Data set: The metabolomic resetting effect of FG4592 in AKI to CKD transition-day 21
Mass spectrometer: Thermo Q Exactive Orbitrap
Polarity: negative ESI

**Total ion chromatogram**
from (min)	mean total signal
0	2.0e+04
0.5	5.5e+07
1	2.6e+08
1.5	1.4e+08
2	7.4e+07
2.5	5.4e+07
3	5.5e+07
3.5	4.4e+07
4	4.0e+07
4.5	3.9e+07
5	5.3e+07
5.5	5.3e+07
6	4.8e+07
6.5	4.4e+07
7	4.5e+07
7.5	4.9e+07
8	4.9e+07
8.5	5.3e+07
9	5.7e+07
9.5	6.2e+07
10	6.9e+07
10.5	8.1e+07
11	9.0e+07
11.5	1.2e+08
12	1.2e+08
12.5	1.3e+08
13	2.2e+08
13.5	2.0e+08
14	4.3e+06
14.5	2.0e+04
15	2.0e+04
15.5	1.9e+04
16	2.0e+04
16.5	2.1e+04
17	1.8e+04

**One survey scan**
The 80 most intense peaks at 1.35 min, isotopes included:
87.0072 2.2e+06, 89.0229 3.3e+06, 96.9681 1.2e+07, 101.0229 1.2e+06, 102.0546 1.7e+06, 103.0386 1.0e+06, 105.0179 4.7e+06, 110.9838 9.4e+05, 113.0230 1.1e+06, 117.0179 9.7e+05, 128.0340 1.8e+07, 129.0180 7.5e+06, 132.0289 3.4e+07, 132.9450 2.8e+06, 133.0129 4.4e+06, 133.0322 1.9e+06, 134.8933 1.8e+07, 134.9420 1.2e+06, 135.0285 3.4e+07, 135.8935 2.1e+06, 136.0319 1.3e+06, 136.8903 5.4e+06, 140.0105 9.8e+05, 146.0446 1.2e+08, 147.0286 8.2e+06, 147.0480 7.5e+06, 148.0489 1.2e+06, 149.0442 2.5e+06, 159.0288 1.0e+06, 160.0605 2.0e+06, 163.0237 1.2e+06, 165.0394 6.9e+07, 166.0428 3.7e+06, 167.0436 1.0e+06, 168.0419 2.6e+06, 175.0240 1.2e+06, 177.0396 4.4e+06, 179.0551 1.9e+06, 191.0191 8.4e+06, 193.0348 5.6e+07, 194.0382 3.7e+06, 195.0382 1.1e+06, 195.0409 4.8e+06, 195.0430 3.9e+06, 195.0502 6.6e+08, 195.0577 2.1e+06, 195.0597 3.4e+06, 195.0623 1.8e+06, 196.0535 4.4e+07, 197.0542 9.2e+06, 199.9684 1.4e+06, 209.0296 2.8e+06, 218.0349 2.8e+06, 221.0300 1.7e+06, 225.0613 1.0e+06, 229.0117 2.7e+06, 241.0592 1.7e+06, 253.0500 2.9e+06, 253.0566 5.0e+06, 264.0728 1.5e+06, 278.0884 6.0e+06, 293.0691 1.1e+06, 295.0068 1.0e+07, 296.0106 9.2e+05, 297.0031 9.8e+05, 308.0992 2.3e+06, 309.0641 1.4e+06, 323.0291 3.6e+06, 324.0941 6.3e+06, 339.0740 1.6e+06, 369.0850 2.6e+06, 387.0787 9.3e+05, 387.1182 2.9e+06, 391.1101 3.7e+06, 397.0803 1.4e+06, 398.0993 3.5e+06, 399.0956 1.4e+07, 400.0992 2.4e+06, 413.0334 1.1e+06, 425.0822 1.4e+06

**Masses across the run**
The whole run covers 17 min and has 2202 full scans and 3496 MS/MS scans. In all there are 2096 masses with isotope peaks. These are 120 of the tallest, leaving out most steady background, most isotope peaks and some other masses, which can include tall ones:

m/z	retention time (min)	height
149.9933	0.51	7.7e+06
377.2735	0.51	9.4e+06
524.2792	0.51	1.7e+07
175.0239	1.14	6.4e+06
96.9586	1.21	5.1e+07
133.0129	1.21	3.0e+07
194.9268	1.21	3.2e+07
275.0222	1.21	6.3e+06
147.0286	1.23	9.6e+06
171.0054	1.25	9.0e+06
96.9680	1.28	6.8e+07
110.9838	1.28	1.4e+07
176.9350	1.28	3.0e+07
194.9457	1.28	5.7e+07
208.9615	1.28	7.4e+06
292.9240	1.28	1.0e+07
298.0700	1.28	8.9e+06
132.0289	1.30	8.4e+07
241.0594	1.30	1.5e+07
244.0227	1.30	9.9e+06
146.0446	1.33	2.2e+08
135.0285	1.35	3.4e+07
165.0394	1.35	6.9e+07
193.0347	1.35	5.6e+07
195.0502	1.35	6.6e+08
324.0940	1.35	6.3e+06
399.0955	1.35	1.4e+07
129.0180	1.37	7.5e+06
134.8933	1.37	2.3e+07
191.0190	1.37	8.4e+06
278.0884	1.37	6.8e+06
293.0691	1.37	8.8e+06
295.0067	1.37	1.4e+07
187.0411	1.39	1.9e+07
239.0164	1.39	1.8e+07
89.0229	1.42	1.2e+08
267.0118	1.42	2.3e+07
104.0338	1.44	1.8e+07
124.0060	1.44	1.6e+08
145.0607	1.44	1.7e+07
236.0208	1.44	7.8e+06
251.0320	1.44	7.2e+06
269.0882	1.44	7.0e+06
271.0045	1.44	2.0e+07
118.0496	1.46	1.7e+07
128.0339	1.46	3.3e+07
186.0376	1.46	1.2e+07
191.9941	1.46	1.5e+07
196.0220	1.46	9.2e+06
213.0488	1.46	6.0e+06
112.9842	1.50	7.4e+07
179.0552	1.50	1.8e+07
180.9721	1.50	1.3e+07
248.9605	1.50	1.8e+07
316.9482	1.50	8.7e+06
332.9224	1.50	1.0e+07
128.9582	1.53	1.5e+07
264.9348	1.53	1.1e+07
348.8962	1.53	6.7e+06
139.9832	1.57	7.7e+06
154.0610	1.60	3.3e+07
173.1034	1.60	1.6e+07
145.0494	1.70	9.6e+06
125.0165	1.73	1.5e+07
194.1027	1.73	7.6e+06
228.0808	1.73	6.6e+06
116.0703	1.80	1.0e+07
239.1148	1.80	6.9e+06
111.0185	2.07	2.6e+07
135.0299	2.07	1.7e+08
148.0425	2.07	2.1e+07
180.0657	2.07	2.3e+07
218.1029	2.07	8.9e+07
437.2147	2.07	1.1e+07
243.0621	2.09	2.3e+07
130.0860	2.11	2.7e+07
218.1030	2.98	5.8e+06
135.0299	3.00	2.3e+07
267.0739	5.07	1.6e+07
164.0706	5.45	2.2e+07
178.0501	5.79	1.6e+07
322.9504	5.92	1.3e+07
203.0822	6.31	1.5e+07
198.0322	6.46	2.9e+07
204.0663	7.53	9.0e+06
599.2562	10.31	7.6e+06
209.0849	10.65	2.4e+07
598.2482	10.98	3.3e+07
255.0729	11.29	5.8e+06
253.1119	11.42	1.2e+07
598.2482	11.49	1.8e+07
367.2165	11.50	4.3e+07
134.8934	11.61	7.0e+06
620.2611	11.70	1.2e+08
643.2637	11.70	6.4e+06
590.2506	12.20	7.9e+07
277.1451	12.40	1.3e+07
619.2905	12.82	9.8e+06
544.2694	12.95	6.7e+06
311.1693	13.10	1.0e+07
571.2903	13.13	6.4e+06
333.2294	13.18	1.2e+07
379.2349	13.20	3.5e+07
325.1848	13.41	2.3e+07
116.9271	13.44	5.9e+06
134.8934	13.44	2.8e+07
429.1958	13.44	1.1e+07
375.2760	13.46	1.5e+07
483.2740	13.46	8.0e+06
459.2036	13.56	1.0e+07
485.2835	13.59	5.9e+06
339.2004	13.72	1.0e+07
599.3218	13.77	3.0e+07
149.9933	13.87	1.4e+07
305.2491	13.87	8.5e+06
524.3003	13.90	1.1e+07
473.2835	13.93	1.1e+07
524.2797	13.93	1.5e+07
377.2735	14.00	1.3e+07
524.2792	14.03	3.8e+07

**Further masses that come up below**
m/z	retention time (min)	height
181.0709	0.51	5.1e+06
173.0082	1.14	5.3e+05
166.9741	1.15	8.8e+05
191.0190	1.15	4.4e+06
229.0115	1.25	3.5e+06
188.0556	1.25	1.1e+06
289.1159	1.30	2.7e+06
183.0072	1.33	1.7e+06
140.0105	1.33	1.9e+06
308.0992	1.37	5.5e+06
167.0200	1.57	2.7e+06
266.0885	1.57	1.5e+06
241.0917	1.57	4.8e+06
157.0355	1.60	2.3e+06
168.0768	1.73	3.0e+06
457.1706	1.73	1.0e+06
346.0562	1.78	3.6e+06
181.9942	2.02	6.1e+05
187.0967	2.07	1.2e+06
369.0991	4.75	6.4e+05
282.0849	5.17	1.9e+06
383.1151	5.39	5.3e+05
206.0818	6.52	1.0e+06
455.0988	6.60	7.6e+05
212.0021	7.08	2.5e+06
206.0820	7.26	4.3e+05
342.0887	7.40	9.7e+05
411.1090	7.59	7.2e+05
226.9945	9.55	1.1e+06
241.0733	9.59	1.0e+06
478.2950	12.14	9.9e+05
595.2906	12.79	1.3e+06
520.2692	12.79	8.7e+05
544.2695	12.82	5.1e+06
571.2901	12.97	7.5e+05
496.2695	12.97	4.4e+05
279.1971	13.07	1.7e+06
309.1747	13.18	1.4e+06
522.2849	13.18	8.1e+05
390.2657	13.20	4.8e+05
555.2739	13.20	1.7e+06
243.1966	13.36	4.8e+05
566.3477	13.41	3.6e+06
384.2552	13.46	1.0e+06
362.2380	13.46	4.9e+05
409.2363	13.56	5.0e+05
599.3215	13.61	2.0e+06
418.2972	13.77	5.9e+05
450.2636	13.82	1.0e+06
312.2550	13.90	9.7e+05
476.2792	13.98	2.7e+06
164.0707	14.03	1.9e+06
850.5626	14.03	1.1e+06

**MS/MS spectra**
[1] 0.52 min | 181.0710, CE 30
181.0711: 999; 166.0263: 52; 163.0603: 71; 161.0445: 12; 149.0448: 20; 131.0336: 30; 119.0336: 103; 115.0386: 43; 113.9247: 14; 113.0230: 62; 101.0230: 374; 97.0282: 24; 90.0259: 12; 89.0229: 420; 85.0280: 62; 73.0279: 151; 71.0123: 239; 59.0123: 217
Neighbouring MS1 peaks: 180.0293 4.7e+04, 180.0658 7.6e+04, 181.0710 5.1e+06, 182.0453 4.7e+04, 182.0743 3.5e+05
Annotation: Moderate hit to Mannitol, OC(C(O)CO)C(O)C(O)CO; C6H14O6 as [M-H]-. The formula is firmer than the structure.
Fragment ions: 59.0123 C2H3O2- loss of C4H10O4; 71.0123 C3H3O2-; 73.0279 C3H5O2- loss of C3H8O4; 85.0280 C4H5O2-; 89.0229 C3H5O3- loss of C3H8O3; 97.0282 C5H5O2-; 101.0230 C4H5O3-; 113.0230 C5H5O3-; 115.0386 C5H7O3-; 119.0336 C4H7O4- loss of C2H6O2; 131.0336 C5H7O4-; 149.0448 C5H9O5- loss of CH4O; 163.0603 C6H11O5- loss of H2O; 181.0711 precursor

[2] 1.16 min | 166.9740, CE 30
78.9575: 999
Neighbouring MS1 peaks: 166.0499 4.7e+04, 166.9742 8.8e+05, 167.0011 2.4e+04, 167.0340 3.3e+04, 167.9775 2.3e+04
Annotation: [M-H-H2O]- of C3H7O7P; best candidate, uncertain: 3-phosphoglyceric acid, O=C(O)C(O)COP(=O)(O)O. This ion alone may not settle the call.
Fragment ions: 78.9575 O3P- loss of C3H4O3

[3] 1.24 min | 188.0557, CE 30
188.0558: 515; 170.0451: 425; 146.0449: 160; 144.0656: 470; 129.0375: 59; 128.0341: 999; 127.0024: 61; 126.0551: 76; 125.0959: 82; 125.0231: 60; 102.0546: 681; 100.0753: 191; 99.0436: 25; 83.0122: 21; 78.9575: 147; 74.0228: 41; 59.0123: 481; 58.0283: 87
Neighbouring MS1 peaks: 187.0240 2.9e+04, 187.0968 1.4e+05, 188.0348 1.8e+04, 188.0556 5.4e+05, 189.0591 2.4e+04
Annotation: C7H11NO5, seen as [M-H]-. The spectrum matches N-acetyl-dl-glutamic acid, CC(=O)NC(CCC(=O)O)C(=O)O (MSI level 2).
Fragment ions: 58.0283 C2H4NO- loss of C5H6O4; 59.0123 C2H3O2- acetate or sugar cross-ring ion; 74.0228 C2H4NO2- glycinate; 100.0753 C5H10NO- loss of C2O4; 102.0546 C4H8NO2- loss of C3H2O3; 126.0551 C6H8NO2- loss of CH2O3; 128.0341 C5H6NO3- from *CC(NC(C)=O)C(=O)O; 144.0656 C6H10NO3- loss of CO2; 146.0449 C5H8NO4- loss of C2H2O; 170.0451 C7H8NO4- loss of H2O; 188.0558 precursor

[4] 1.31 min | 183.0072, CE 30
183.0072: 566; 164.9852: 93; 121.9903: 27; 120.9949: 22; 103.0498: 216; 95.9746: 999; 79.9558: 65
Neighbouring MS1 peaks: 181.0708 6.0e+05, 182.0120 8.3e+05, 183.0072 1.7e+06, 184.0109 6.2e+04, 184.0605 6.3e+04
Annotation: [M-H]- of C3H8N2O5S; best candidate, uncertain: 2-amino-3-(sulfoamino)propanoic acid, NC(CNS(=O)(=O)O)C(=O)O.
Structure candidates for C3H8N2O5S [M-H]-, most likely first: 2-amino-3-(sulfoamino)propanoic acid, NC(CNS(=O)(=O)O)C(=O)O (61%); other (39%)
Fragment ions: 103.0498 C3H7N2O2- loss of SO3; 183.0072 precursor

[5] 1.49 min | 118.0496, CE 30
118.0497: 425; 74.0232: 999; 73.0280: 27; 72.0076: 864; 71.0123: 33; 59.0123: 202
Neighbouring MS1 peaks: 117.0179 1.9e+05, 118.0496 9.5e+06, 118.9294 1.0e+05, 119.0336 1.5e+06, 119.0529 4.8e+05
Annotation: Likely threonine, CC(O)C(N)C(=O)O (C4H9NO3, [M-H]-).
Structure candidates for C4H9NO3 [M-H]-, most likely first: threonine, CC(O)C(N)C(=O)O (73%); 2,3-dihydroxybutanamide, CC(O)C(O)C(N)=O (16%); other (11%)
Fragment ions: 59.0123 C2H3O2- acetate or sugar cross-ring ion; 72.0076 C2H2NO2- loss of C2H6O; 74.0232 C2H4NO2- glycinate; 118.0497 precursor

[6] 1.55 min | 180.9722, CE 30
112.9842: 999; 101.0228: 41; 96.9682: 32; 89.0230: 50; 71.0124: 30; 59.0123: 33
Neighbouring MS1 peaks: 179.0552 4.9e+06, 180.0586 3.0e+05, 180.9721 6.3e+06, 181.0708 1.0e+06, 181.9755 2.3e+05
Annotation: [M-H+HCOONa]- of C2HF3O2; best candidate, uncertain: Trifluoroacetic acid, O=C(O)C(F)(F)F. This ion alone may not settle the call.
Fragment ions: 112.9842 C2F3O2- loss of CHNaO2

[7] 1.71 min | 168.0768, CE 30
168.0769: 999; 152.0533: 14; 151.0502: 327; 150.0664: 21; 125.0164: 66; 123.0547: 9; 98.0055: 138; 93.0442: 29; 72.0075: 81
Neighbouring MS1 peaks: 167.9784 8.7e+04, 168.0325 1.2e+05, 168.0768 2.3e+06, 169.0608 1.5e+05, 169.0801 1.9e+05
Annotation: [M-H]- of C7H11N3O2; best candidate, uncertain: 1-Methyl-L-histidine, Cn1cnc(CC(N)C(=O)O)c1.
Structure candidates for C7H11N3O2 [M-H]-, most likely first: 1-Methyl-L-histidine, Cn1cnc(CC(N)C(=O)O)c1 (67%); 3-methylhistidine, Cn1cncc1CC(N)C(=O)O (25%); other (8%)
Fragment ions: 72.0075 C2H2NO2- loss of C5H8N2; 93.0442 C5H5N2- loss of C2H5NO2; 150.0664 C7H8N3O- loss of H2O; 151.0502 C7H7N2O2- loss of NH3; 168.0769 precursor

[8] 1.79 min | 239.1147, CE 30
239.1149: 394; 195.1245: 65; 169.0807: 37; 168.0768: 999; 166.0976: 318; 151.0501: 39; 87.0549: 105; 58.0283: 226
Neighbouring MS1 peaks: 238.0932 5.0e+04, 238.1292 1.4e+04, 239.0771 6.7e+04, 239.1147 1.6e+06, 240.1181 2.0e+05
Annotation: Level 2: Anserine | C10H16N4O3 | [M-H]- | Cn1cncc1CC(NC(=O)CCN)C(=O)O.
Fragment ions: 58.0283 C2H4NO- loss of C8H11N3O2; 87.0549 C3H7N2O- loss of C7H8N2O2; 151.0501 C7H7N2O2- from *C(Cc1cncn1C)C(=O)O; 166.0976 C8H12N3O- loss of C2H3NO2; 168.0768 C7H10N3O2- from *NC(Cc1cncn1C)C(=O)O; 195.1245 C9H15N4O- loss of CO2; 239.1149 precursor

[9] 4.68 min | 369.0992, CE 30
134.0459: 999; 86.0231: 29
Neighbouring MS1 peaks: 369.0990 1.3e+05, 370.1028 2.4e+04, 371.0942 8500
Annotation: [M-H]- of C13H18N6O5S; best candidate, uncertain: s-adenosyl-l-cysteine, Nc1ncnc2c1ncn2C1OC(CSCC(N)C(=O)O)C(O)C1O.
Structure candidates for C13H18N6O5S [M-H]-, most likely first: s-adenosyl-l-cysteine, Nc1ncnc2c1ncn2C1OC(CSCC(N)C(=O)O)C(O)C1O (60%); other (40%)

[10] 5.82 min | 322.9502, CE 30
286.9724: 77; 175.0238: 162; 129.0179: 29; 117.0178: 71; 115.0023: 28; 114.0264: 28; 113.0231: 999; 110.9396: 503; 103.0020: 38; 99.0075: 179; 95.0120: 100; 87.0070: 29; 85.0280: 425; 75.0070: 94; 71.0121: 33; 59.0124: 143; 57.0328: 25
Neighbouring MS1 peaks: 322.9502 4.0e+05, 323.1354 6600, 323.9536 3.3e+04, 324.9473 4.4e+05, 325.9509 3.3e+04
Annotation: [M-H]- of C8H11Cl3O7; a weak lead is Urochloralic acid, O=C(O)C1OC(OCC(Cl)(Cl)Cl)C(O)C(O)C1O or something close to it.
Structure candidates for C8H11Cl3O7 [M-H]-, most likely first: Urochloralic acid, O=C(O)C1OC(OCC(Cl)(Cl)Cl)C(O)C(O)C1O (33%); O=C(O)C1OC(OC(Cl)(Cl)CCl)C(O)C(O)C1O (12%); O=C(O)C1OC(OC(Cl)C(Cl)Cl)C(O)C(O)C1O (in silico) (5%); other (50%)
Fragment ions: 59.0124 C2H3O2-; 75.0070 C2H3O3-; 85.0280 C4H5O2-; 95.0120 C5H3O2-; 99.0075 C4H3O3-; 110.9396 C2HCl2O-; 113.0231 C5H5O3-; 117.0178 C4H5O4-; 175.0238 C6H7O6- loss of C2H3Cl3O; 286.9724 C8H9Cl2O7- loss of HCl

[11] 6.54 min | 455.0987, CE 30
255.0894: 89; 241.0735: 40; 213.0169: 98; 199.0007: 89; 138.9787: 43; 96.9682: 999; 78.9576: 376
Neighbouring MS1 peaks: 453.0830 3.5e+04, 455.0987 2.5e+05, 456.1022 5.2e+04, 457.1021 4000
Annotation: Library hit: flavin mononucleotide; C17H21N4O9P; [M-H]-; Cc1cc2nc3c(=O)[nH]c(=O)nc-3n(CC(O)C(O)C(O)COP(=O)(O)O)c2cc1C.
Fragment ions: 78.9576 O3P- metaphosphate; 96.9682 H2O4P- dihydrogen phosphate

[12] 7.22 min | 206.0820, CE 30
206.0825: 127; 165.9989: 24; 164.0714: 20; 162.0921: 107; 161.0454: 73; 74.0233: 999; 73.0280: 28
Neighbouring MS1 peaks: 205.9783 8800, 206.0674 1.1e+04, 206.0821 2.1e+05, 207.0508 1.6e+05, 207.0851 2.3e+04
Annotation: [M-H]- of C11H13NO3; best candidate, uncertain: Phenylpropionylglycine, O=C(O)CNC(=O)CCc1ccccc1. Likely class: Carboxylic acids and derivatives.
Structure candidates for C11H13NO3 [M-H]-, most likely first: Phenylpropionylglycine, O=C(O)CNC(=O)CCc1ccccc1 (57%); other (43%)
Fragment ions: 74.0233 C2H4NO2- loss of C9H8O; 162.0921 C10H12NO- loss of CO2; 206.0825 precursor

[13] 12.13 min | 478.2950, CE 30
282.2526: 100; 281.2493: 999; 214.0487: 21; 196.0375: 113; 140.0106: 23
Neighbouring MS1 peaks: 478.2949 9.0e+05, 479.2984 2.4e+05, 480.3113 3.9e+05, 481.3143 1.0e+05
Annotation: Level 3: LPE 18:1 | C23H46NO7P | [M-H]-.

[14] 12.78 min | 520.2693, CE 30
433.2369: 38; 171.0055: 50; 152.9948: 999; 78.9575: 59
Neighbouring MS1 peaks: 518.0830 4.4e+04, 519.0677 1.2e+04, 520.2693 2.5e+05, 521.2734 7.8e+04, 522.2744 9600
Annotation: LPS 18:2, C24H44NO9P, [M-H]- (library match).
Fragment ions: 78.9575 O3P-; 152.9948 C3H6O5P-

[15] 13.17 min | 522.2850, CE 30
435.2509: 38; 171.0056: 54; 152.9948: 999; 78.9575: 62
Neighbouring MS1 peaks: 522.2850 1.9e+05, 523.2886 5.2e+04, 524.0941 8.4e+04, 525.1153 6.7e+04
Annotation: [M-H]- of LPS 18:1, C24H46NO9P.
Fragment ions: 78.9575 O3P-; 152.9948 C3H6O5P-

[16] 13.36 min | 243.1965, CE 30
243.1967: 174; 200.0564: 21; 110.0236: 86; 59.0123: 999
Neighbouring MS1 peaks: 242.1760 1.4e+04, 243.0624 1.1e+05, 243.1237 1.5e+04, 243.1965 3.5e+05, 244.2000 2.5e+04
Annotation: [M-H]- of C14H28O3; a weak lead is hydroxytetradecanoate, CCCCCCCCCCCC(O)CC(=O)O or something close to it.
Fragment ions: 59.0123 C2H3O2- loss of C12H24O; 243.1967 precursor

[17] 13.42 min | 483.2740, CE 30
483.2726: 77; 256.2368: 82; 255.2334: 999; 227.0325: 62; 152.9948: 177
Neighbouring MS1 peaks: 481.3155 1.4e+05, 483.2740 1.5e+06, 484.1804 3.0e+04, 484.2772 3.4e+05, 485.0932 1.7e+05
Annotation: Level 3: LPG 16:0 | C22H45O9P | [M-H]-.
Fragment ions: 152.9948 C3H6O5P-; 255.2334 C16H31O2-; 483.2726 precursor

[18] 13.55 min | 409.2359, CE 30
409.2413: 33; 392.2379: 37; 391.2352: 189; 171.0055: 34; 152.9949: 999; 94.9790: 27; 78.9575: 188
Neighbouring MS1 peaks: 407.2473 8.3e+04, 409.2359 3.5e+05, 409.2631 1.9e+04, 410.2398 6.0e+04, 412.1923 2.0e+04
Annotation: Tentatively the lipid LPA 16:0 (C19H39O7P, [M-H]-).
Fragment ions: 78.9575 O3P-; 152.9949 C3H6O5P-

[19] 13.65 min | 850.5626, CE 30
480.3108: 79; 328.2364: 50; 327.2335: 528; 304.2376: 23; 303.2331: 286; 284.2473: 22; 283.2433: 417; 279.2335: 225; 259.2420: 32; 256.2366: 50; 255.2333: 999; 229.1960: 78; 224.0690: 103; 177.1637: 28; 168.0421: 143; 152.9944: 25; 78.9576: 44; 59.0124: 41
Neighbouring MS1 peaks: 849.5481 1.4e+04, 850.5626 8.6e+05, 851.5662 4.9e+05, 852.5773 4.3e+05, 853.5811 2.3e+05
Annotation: [M+HCOO]- of PC 38:6, C46H80NO8P.
Fragment ions: 59.0124 C2H3O2-; 78.9576 O3P-; 229.1960 C17H25-; 255.2333 C16H31O2-; 283.2433 C21H31-; 303.2331 C20H31O2-; 327.2335 C22H31O2-

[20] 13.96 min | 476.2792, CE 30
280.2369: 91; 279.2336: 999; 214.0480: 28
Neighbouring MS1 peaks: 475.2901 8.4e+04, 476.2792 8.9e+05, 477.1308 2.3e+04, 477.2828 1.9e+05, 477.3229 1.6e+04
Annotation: Fragments are those of a lysophosphatidylethanolamine. Mass fits LPE 18:2, C23H44NO7P, as [M-H]-.

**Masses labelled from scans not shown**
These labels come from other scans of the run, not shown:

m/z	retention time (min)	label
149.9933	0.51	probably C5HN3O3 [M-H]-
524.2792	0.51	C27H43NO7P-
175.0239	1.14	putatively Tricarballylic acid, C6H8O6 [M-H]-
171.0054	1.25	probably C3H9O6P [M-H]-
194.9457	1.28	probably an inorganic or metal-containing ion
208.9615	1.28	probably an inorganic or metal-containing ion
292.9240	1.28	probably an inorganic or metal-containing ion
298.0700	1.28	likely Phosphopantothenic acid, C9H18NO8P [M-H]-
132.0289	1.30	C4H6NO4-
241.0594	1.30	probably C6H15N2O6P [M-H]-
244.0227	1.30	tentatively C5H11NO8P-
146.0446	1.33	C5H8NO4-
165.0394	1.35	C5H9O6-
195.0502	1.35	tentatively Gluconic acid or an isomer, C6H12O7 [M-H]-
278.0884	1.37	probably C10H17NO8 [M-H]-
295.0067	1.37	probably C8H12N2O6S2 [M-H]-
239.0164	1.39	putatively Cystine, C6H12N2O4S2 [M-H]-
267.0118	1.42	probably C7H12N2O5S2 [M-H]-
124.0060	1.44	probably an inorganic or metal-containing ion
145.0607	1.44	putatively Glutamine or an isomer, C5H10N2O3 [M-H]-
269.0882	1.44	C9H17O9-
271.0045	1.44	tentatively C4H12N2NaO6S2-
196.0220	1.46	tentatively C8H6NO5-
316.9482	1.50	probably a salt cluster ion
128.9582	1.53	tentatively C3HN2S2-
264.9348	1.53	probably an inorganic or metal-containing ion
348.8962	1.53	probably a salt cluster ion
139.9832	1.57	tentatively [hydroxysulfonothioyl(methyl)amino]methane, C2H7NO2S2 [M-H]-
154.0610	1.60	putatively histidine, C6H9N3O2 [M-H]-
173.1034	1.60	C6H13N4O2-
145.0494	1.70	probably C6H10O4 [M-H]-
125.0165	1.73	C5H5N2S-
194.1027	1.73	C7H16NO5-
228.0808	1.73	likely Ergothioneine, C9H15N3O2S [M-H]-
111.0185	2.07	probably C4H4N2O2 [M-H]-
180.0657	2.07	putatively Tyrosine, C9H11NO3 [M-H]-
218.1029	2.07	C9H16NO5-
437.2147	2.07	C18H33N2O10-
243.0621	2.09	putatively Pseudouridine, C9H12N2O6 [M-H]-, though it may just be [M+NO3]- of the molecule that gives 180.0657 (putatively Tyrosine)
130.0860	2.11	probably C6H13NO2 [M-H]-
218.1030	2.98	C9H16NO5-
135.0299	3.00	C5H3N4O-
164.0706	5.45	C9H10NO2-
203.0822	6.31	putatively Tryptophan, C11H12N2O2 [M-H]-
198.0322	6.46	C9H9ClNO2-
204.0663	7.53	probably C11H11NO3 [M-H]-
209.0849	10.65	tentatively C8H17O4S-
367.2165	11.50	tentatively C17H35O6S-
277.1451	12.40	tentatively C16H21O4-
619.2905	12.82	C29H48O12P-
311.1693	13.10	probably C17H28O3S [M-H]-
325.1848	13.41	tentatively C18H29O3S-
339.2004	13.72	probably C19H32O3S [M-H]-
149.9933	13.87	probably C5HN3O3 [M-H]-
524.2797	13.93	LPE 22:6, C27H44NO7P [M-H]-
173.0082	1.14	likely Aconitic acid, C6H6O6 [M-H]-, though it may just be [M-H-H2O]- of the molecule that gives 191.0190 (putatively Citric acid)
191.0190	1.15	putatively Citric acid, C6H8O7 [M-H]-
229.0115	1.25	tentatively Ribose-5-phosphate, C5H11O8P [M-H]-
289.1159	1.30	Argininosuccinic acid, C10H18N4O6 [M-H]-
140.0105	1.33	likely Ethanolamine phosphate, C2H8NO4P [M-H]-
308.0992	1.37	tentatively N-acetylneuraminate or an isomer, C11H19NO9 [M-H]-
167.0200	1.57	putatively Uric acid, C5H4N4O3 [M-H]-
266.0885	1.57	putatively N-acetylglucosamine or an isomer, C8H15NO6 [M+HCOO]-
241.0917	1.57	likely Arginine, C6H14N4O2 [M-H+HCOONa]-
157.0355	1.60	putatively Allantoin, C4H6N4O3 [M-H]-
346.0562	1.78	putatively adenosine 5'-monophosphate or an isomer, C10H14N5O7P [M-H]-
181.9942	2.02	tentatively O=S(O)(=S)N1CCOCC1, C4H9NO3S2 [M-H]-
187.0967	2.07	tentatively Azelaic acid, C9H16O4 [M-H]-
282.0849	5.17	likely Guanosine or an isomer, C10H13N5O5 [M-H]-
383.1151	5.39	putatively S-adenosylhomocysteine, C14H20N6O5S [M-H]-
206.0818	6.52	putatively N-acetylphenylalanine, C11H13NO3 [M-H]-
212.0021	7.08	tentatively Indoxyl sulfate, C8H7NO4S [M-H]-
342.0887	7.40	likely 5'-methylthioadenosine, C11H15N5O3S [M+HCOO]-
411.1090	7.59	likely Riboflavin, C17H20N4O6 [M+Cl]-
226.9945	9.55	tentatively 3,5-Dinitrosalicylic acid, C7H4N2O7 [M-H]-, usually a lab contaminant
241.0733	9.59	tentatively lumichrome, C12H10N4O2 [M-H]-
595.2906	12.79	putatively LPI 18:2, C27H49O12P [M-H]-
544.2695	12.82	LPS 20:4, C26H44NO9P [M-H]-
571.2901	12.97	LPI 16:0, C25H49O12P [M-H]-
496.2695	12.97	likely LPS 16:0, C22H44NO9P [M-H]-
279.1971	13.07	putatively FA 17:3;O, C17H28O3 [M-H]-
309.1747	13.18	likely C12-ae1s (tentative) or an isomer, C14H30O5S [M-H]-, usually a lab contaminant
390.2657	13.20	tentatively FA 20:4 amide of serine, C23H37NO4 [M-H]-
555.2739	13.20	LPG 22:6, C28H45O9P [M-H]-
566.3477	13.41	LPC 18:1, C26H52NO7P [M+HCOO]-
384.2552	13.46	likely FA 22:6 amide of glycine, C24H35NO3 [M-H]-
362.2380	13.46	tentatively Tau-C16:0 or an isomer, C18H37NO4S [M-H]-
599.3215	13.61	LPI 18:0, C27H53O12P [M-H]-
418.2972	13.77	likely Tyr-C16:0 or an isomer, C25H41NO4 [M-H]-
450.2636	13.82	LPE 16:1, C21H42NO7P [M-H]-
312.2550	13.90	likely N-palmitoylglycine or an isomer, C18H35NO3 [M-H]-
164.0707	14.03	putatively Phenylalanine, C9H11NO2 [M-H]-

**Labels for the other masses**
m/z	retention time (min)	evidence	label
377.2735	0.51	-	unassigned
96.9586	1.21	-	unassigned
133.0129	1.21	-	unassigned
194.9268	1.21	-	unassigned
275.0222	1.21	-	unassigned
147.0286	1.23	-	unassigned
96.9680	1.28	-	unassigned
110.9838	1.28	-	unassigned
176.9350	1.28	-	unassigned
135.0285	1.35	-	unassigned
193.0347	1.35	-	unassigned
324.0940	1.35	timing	probably [M+HCOO]- of the molecule that gives 278.0884 (C10H17NO8)
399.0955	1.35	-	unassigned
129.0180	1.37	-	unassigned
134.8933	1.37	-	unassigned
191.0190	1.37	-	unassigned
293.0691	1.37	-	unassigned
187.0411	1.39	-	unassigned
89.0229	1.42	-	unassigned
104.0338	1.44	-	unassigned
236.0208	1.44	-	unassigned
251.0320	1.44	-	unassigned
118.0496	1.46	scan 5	likely threonine, C4H9NO3 [M-H]-
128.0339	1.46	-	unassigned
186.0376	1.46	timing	probably [M-H+HCOONa]- of the molecule that gives 118.0496 (likely threonine)
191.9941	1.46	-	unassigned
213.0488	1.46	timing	probably [M-H+HCOONa]- of the molecule that gives 145.0607 (putatively Glutamine or an isomer)
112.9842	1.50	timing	probably [M-H]- of the molecule that gives 180.9721 (tentatively Trifluoroacetic acid), usually a lab contaminant
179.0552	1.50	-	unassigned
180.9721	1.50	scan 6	tentatively Trifluoroacetic acid, C2HF3O2 [M-H+HCOONa]-, usually a lab contaminant
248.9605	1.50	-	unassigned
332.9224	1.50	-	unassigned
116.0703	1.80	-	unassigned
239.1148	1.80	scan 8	putatively Anserine, C10H16N4O3 [M-H]-
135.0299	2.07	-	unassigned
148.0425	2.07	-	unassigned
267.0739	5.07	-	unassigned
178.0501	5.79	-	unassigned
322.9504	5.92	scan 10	tentatively Urochloralic acid or an isomer, C8H11Cl3O7 [M-H]-
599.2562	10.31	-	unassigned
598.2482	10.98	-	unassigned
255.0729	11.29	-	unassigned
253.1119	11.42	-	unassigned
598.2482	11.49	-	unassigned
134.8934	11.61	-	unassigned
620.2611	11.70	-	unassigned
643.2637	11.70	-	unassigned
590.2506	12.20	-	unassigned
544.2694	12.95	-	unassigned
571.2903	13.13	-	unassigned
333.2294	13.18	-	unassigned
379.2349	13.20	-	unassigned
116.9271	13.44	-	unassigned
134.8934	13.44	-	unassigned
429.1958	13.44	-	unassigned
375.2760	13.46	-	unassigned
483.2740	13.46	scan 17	LPG 16:0, C22H45O9P [M-H]-
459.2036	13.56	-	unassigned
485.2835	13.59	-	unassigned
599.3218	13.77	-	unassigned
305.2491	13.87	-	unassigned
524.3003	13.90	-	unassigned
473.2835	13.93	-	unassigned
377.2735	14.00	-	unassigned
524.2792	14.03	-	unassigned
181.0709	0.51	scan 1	tentatively Mannitol or an isomer, C6H14O6 [M-H]-
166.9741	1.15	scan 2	tentatively 3-phosphoglyceric acid, C3H7O7P [M-H-H2O]-
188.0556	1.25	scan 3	putatively N-acetyl-dl-glutamic acid, C7H11NO5 [M-H]-
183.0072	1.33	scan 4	tentatively 2-amino-3-(sulfoamino)propanoic acid, C3H8N2O5S [M-H]-
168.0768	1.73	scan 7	tentatively 1-Methyl-L-histidine, C7H11N3O2 [M-H]-
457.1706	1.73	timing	probably [2M-H]- of the molecule that gives 228.0808 (likely Ergothioneine)
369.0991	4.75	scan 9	tentatively s-adenosyl-l-cysteine, C13H18N6O5S [M-H]-
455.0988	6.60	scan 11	putatively flavin mononucleotide, C17H21N4O9P [M-H]-
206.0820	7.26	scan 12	tentatively Phenylpropionylglycine, C11H13NO3 [M-H]-
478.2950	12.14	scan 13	LPE 18:1, C23H46NO7P [M-H]-
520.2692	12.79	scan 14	putatively LPS 18:2, C24H44NO9P [M-H]-
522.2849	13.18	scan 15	LPS 18:1, C24H46NO9P [M-H]-
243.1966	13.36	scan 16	tentatively hydroxytetradecanoate or an isomer, C14H28O3 [M-H]-
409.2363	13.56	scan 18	tentatively LPA 16:0, C19H39O7P [M-H]-
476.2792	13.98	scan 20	LPE 18:2, C23H44NO7P [M-H]-
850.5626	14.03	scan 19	PC 38:6, C46H80NO8P [M+HCOO]-

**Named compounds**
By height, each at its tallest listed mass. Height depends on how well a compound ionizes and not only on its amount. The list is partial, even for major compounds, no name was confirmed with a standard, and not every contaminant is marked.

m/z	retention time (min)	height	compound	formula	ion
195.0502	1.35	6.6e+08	tentatively Gluconic acid or an isomer	C6H12O7	[M-H]-
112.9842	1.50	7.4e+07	tentatively Trifluoroacetic acid, usually a lab contaminant	C2HF3O2	probably [M-H]-
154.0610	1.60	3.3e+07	putatively histidine	C6H9N3O2	[M-H]-
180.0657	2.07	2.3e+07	putatively Tyrosine	C9H11NO3	[M-H]-
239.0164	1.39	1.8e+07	putatively Cystine	C6H12N2O4S2	[M-H]-
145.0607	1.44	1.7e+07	putatively Glutamine or an isomer	C5H10N2O3	[M-H]-
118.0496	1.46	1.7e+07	likely threonine	C4H9NO3	[M-H]-
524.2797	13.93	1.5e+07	LPE 22:6	C27H44NO7P	[M-H]-
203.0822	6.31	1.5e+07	putatively Tryptophan	C11H12N2O2	[M-H]-
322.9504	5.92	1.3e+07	tentatively Urochloralic acid or an isomer	C8H11Cl3O7	[M-H]-
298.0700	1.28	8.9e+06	likely Phosphopantothenic acid	C9H18NO8P	[M-H]-
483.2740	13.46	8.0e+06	LPG 16:0	C22H45O9P	[M-H]-
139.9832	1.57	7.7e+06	tentatively [hydroxysulfonothioyl(methyl)amino]methane	C2H7NO2S2	[M-H]-
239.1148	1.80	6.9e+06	putatively Anserine	C10H16N4O3	[M-H]-
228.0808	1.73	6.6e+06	likely Ergothioneine	C9H15N3O2S	[M-H]-
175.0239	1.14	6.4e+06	putatively Tricarballylic acid	C6H8O6	[M-H]-
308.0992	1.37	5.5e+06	tentatively N-acetylneuraminate or an isomer	C11H19NO9	[M-H]-
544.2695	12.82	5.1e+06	LPS 20:4	C26H44NO9P	[M-H]-
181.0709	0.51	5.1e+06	tentatively Mannitol or an isomer	C6H14O6	[M-H]-
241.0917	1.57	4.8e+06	likely Arginine	C6H14N4O2	[M-H+HCOONa]-
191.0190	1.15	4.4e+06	putatively Citric acid	C6H8O7	[M-H]-
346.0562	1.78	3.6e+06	putatively adenosine 5'-monophosphate or an isomer	C10H14N5O7P	[M-H]-
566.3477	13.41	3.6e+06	LPC 18:1	C26H52NO7P	[M+HCOO]-
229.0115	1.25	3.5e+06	tentatively Ribose-5-phosphate	C5H11O8P	[M-H]-
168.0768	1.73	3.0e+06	tentatively 1-Methyl-L-histidine	C7H11N3O2	[M-H]-
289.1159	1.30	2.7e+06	Argininosuccinic acid	C10H18N4O6	[M-H]-
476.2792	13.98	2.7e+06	LPE 18:2	C23H44NO7P	[M-H]-
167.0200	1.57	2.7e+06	putatively Uric acid	C5H4N4O3	[M-H]-
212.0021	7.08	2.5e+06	tentatively Indoxyl sulfate	C8H7NO4S	[M-H]-
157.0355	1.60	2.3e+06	putatively Allantoin	C4H6N4O3	[M-H]-
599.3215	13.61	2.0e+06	LPI 18:0	C27H53O12P	[M-H]-
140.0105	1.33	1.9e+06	likely Ethanolamine phosphate	C2H8NO4P	[M-H]-
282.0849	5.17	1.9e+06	likely Guanosine or an isomer	C10H13N5O5	[M-H]-
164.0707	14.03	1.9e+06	putatively Phenylalanine	C9H11NO2	[M-H]-
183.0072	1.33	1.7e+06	tentatively 2-amino-3-(sulfoamino)propanoic acid	C3H8N2O5S	[M-H]-
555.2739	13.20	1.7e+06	LPG 22:6	C28H45O9P	[M-H]-
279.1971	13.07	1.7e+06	putatively FA 17:3;O	C17H28O3	[M-H]-
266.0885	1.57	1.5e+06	putatively N-acetylglucosamine or an isomer	C8H15NO6	[M+HCOO]-
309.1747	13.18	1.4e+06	likely C12-ae1s (tentative) or an isomer, usually a lab contaminant	C14H30O5S	[M-H]-
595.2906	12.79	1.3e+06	putatively LPI 18:2	C27H49O12P	[M-H]-
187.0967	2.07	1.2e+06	tentatively Azelaic acid	C9H16O4	[M-H]-
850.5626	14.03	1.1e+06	PC 38:6	C46H80NO8P	[M+HCOO]-
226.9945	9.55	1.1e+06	tentatively 3,5-Dinitrosalicylic acid, usually a lab contaminant	C7H4N2O7	[M-H]-
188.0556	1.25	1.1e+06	putatively N-acetyl-dl-glutamic acid	C7H11NO5	[M-H]-
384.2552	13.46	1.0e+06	likely FA 22:6 amide of glycine	C24H35NO3	[M-H]-
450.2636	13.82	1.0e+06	LPE 16:1	C21H42NO7P	[M-H]-
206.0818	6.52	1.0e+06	putatively N-acetylphenylalanine	C11H13NO3	[M-H]-
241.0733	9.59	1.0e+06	tentatively lumichrome	C12H10N4O2	[M-H]-
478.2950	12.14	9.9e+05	LPE 18:1	C23H46NO7P	[M-H]-
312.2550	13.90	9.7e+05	likely N-palmitoylglycine or an isomer	C18H35NO3	[M-H]-
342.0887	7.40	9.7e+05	likely 5'-methylthioadenosine	C11H15N5O3S	[M+HCOO]-
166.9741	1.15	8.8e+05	tentatively 3-phosphoglyceric acid	C3H7O7P	[M-H-H2O]-
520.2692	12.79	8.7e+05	putatively LPS 18:2	C24H44NO9P	[M-H]-
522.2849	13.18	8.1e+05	LPS 18:1	C24H46NO9P	[M-H]-
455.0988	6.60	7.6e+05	putatively flavin mononucleotide	C17H21N4O9P	[M-H]-
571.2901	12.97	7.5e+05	LPI 16:0	C25H49O12P	[M-H]-
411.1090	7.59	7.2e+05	likely Riboflavin	C17H20N4O6	[M+Cl]-
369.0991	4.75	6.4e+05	tentatively s-adenosyl-l-cysteine	C13H18N6O5S	[M-H]-
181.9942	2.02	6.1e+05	tentatively O=S(O)(=S)N1CCOCC1	C4H9NO3S2	[M-H]-
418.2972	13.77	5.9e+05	likely Tyr-C16:0 or an isomer	C25H41NO4	[M-H]-
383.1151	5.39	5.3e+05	putatively S-adenosylhomocysteine	C14H20N6O5S	[M-H]-
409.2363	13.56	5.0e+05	tentatively LPA 16:0	C19H39O7P	[M-H]-
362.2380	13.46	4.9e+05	tentatively Tau-C16:0 or an isomer	C18H37NO4S	[M-H]-
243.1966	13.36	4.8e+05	tentatively hydroxytetradecanoate or an isomer	C14H28O3	[M-H]-
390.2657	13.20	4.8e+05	tentatively FA 20:4 amide of serine	C23H37NO4	[M-H]-
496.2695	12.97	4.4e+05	likely LPS 16:0	C22H44NO9P	[M-H]-
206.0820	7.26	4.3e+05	tentatively Phenylpropionylglycine	C11H13NO3	[M-H]-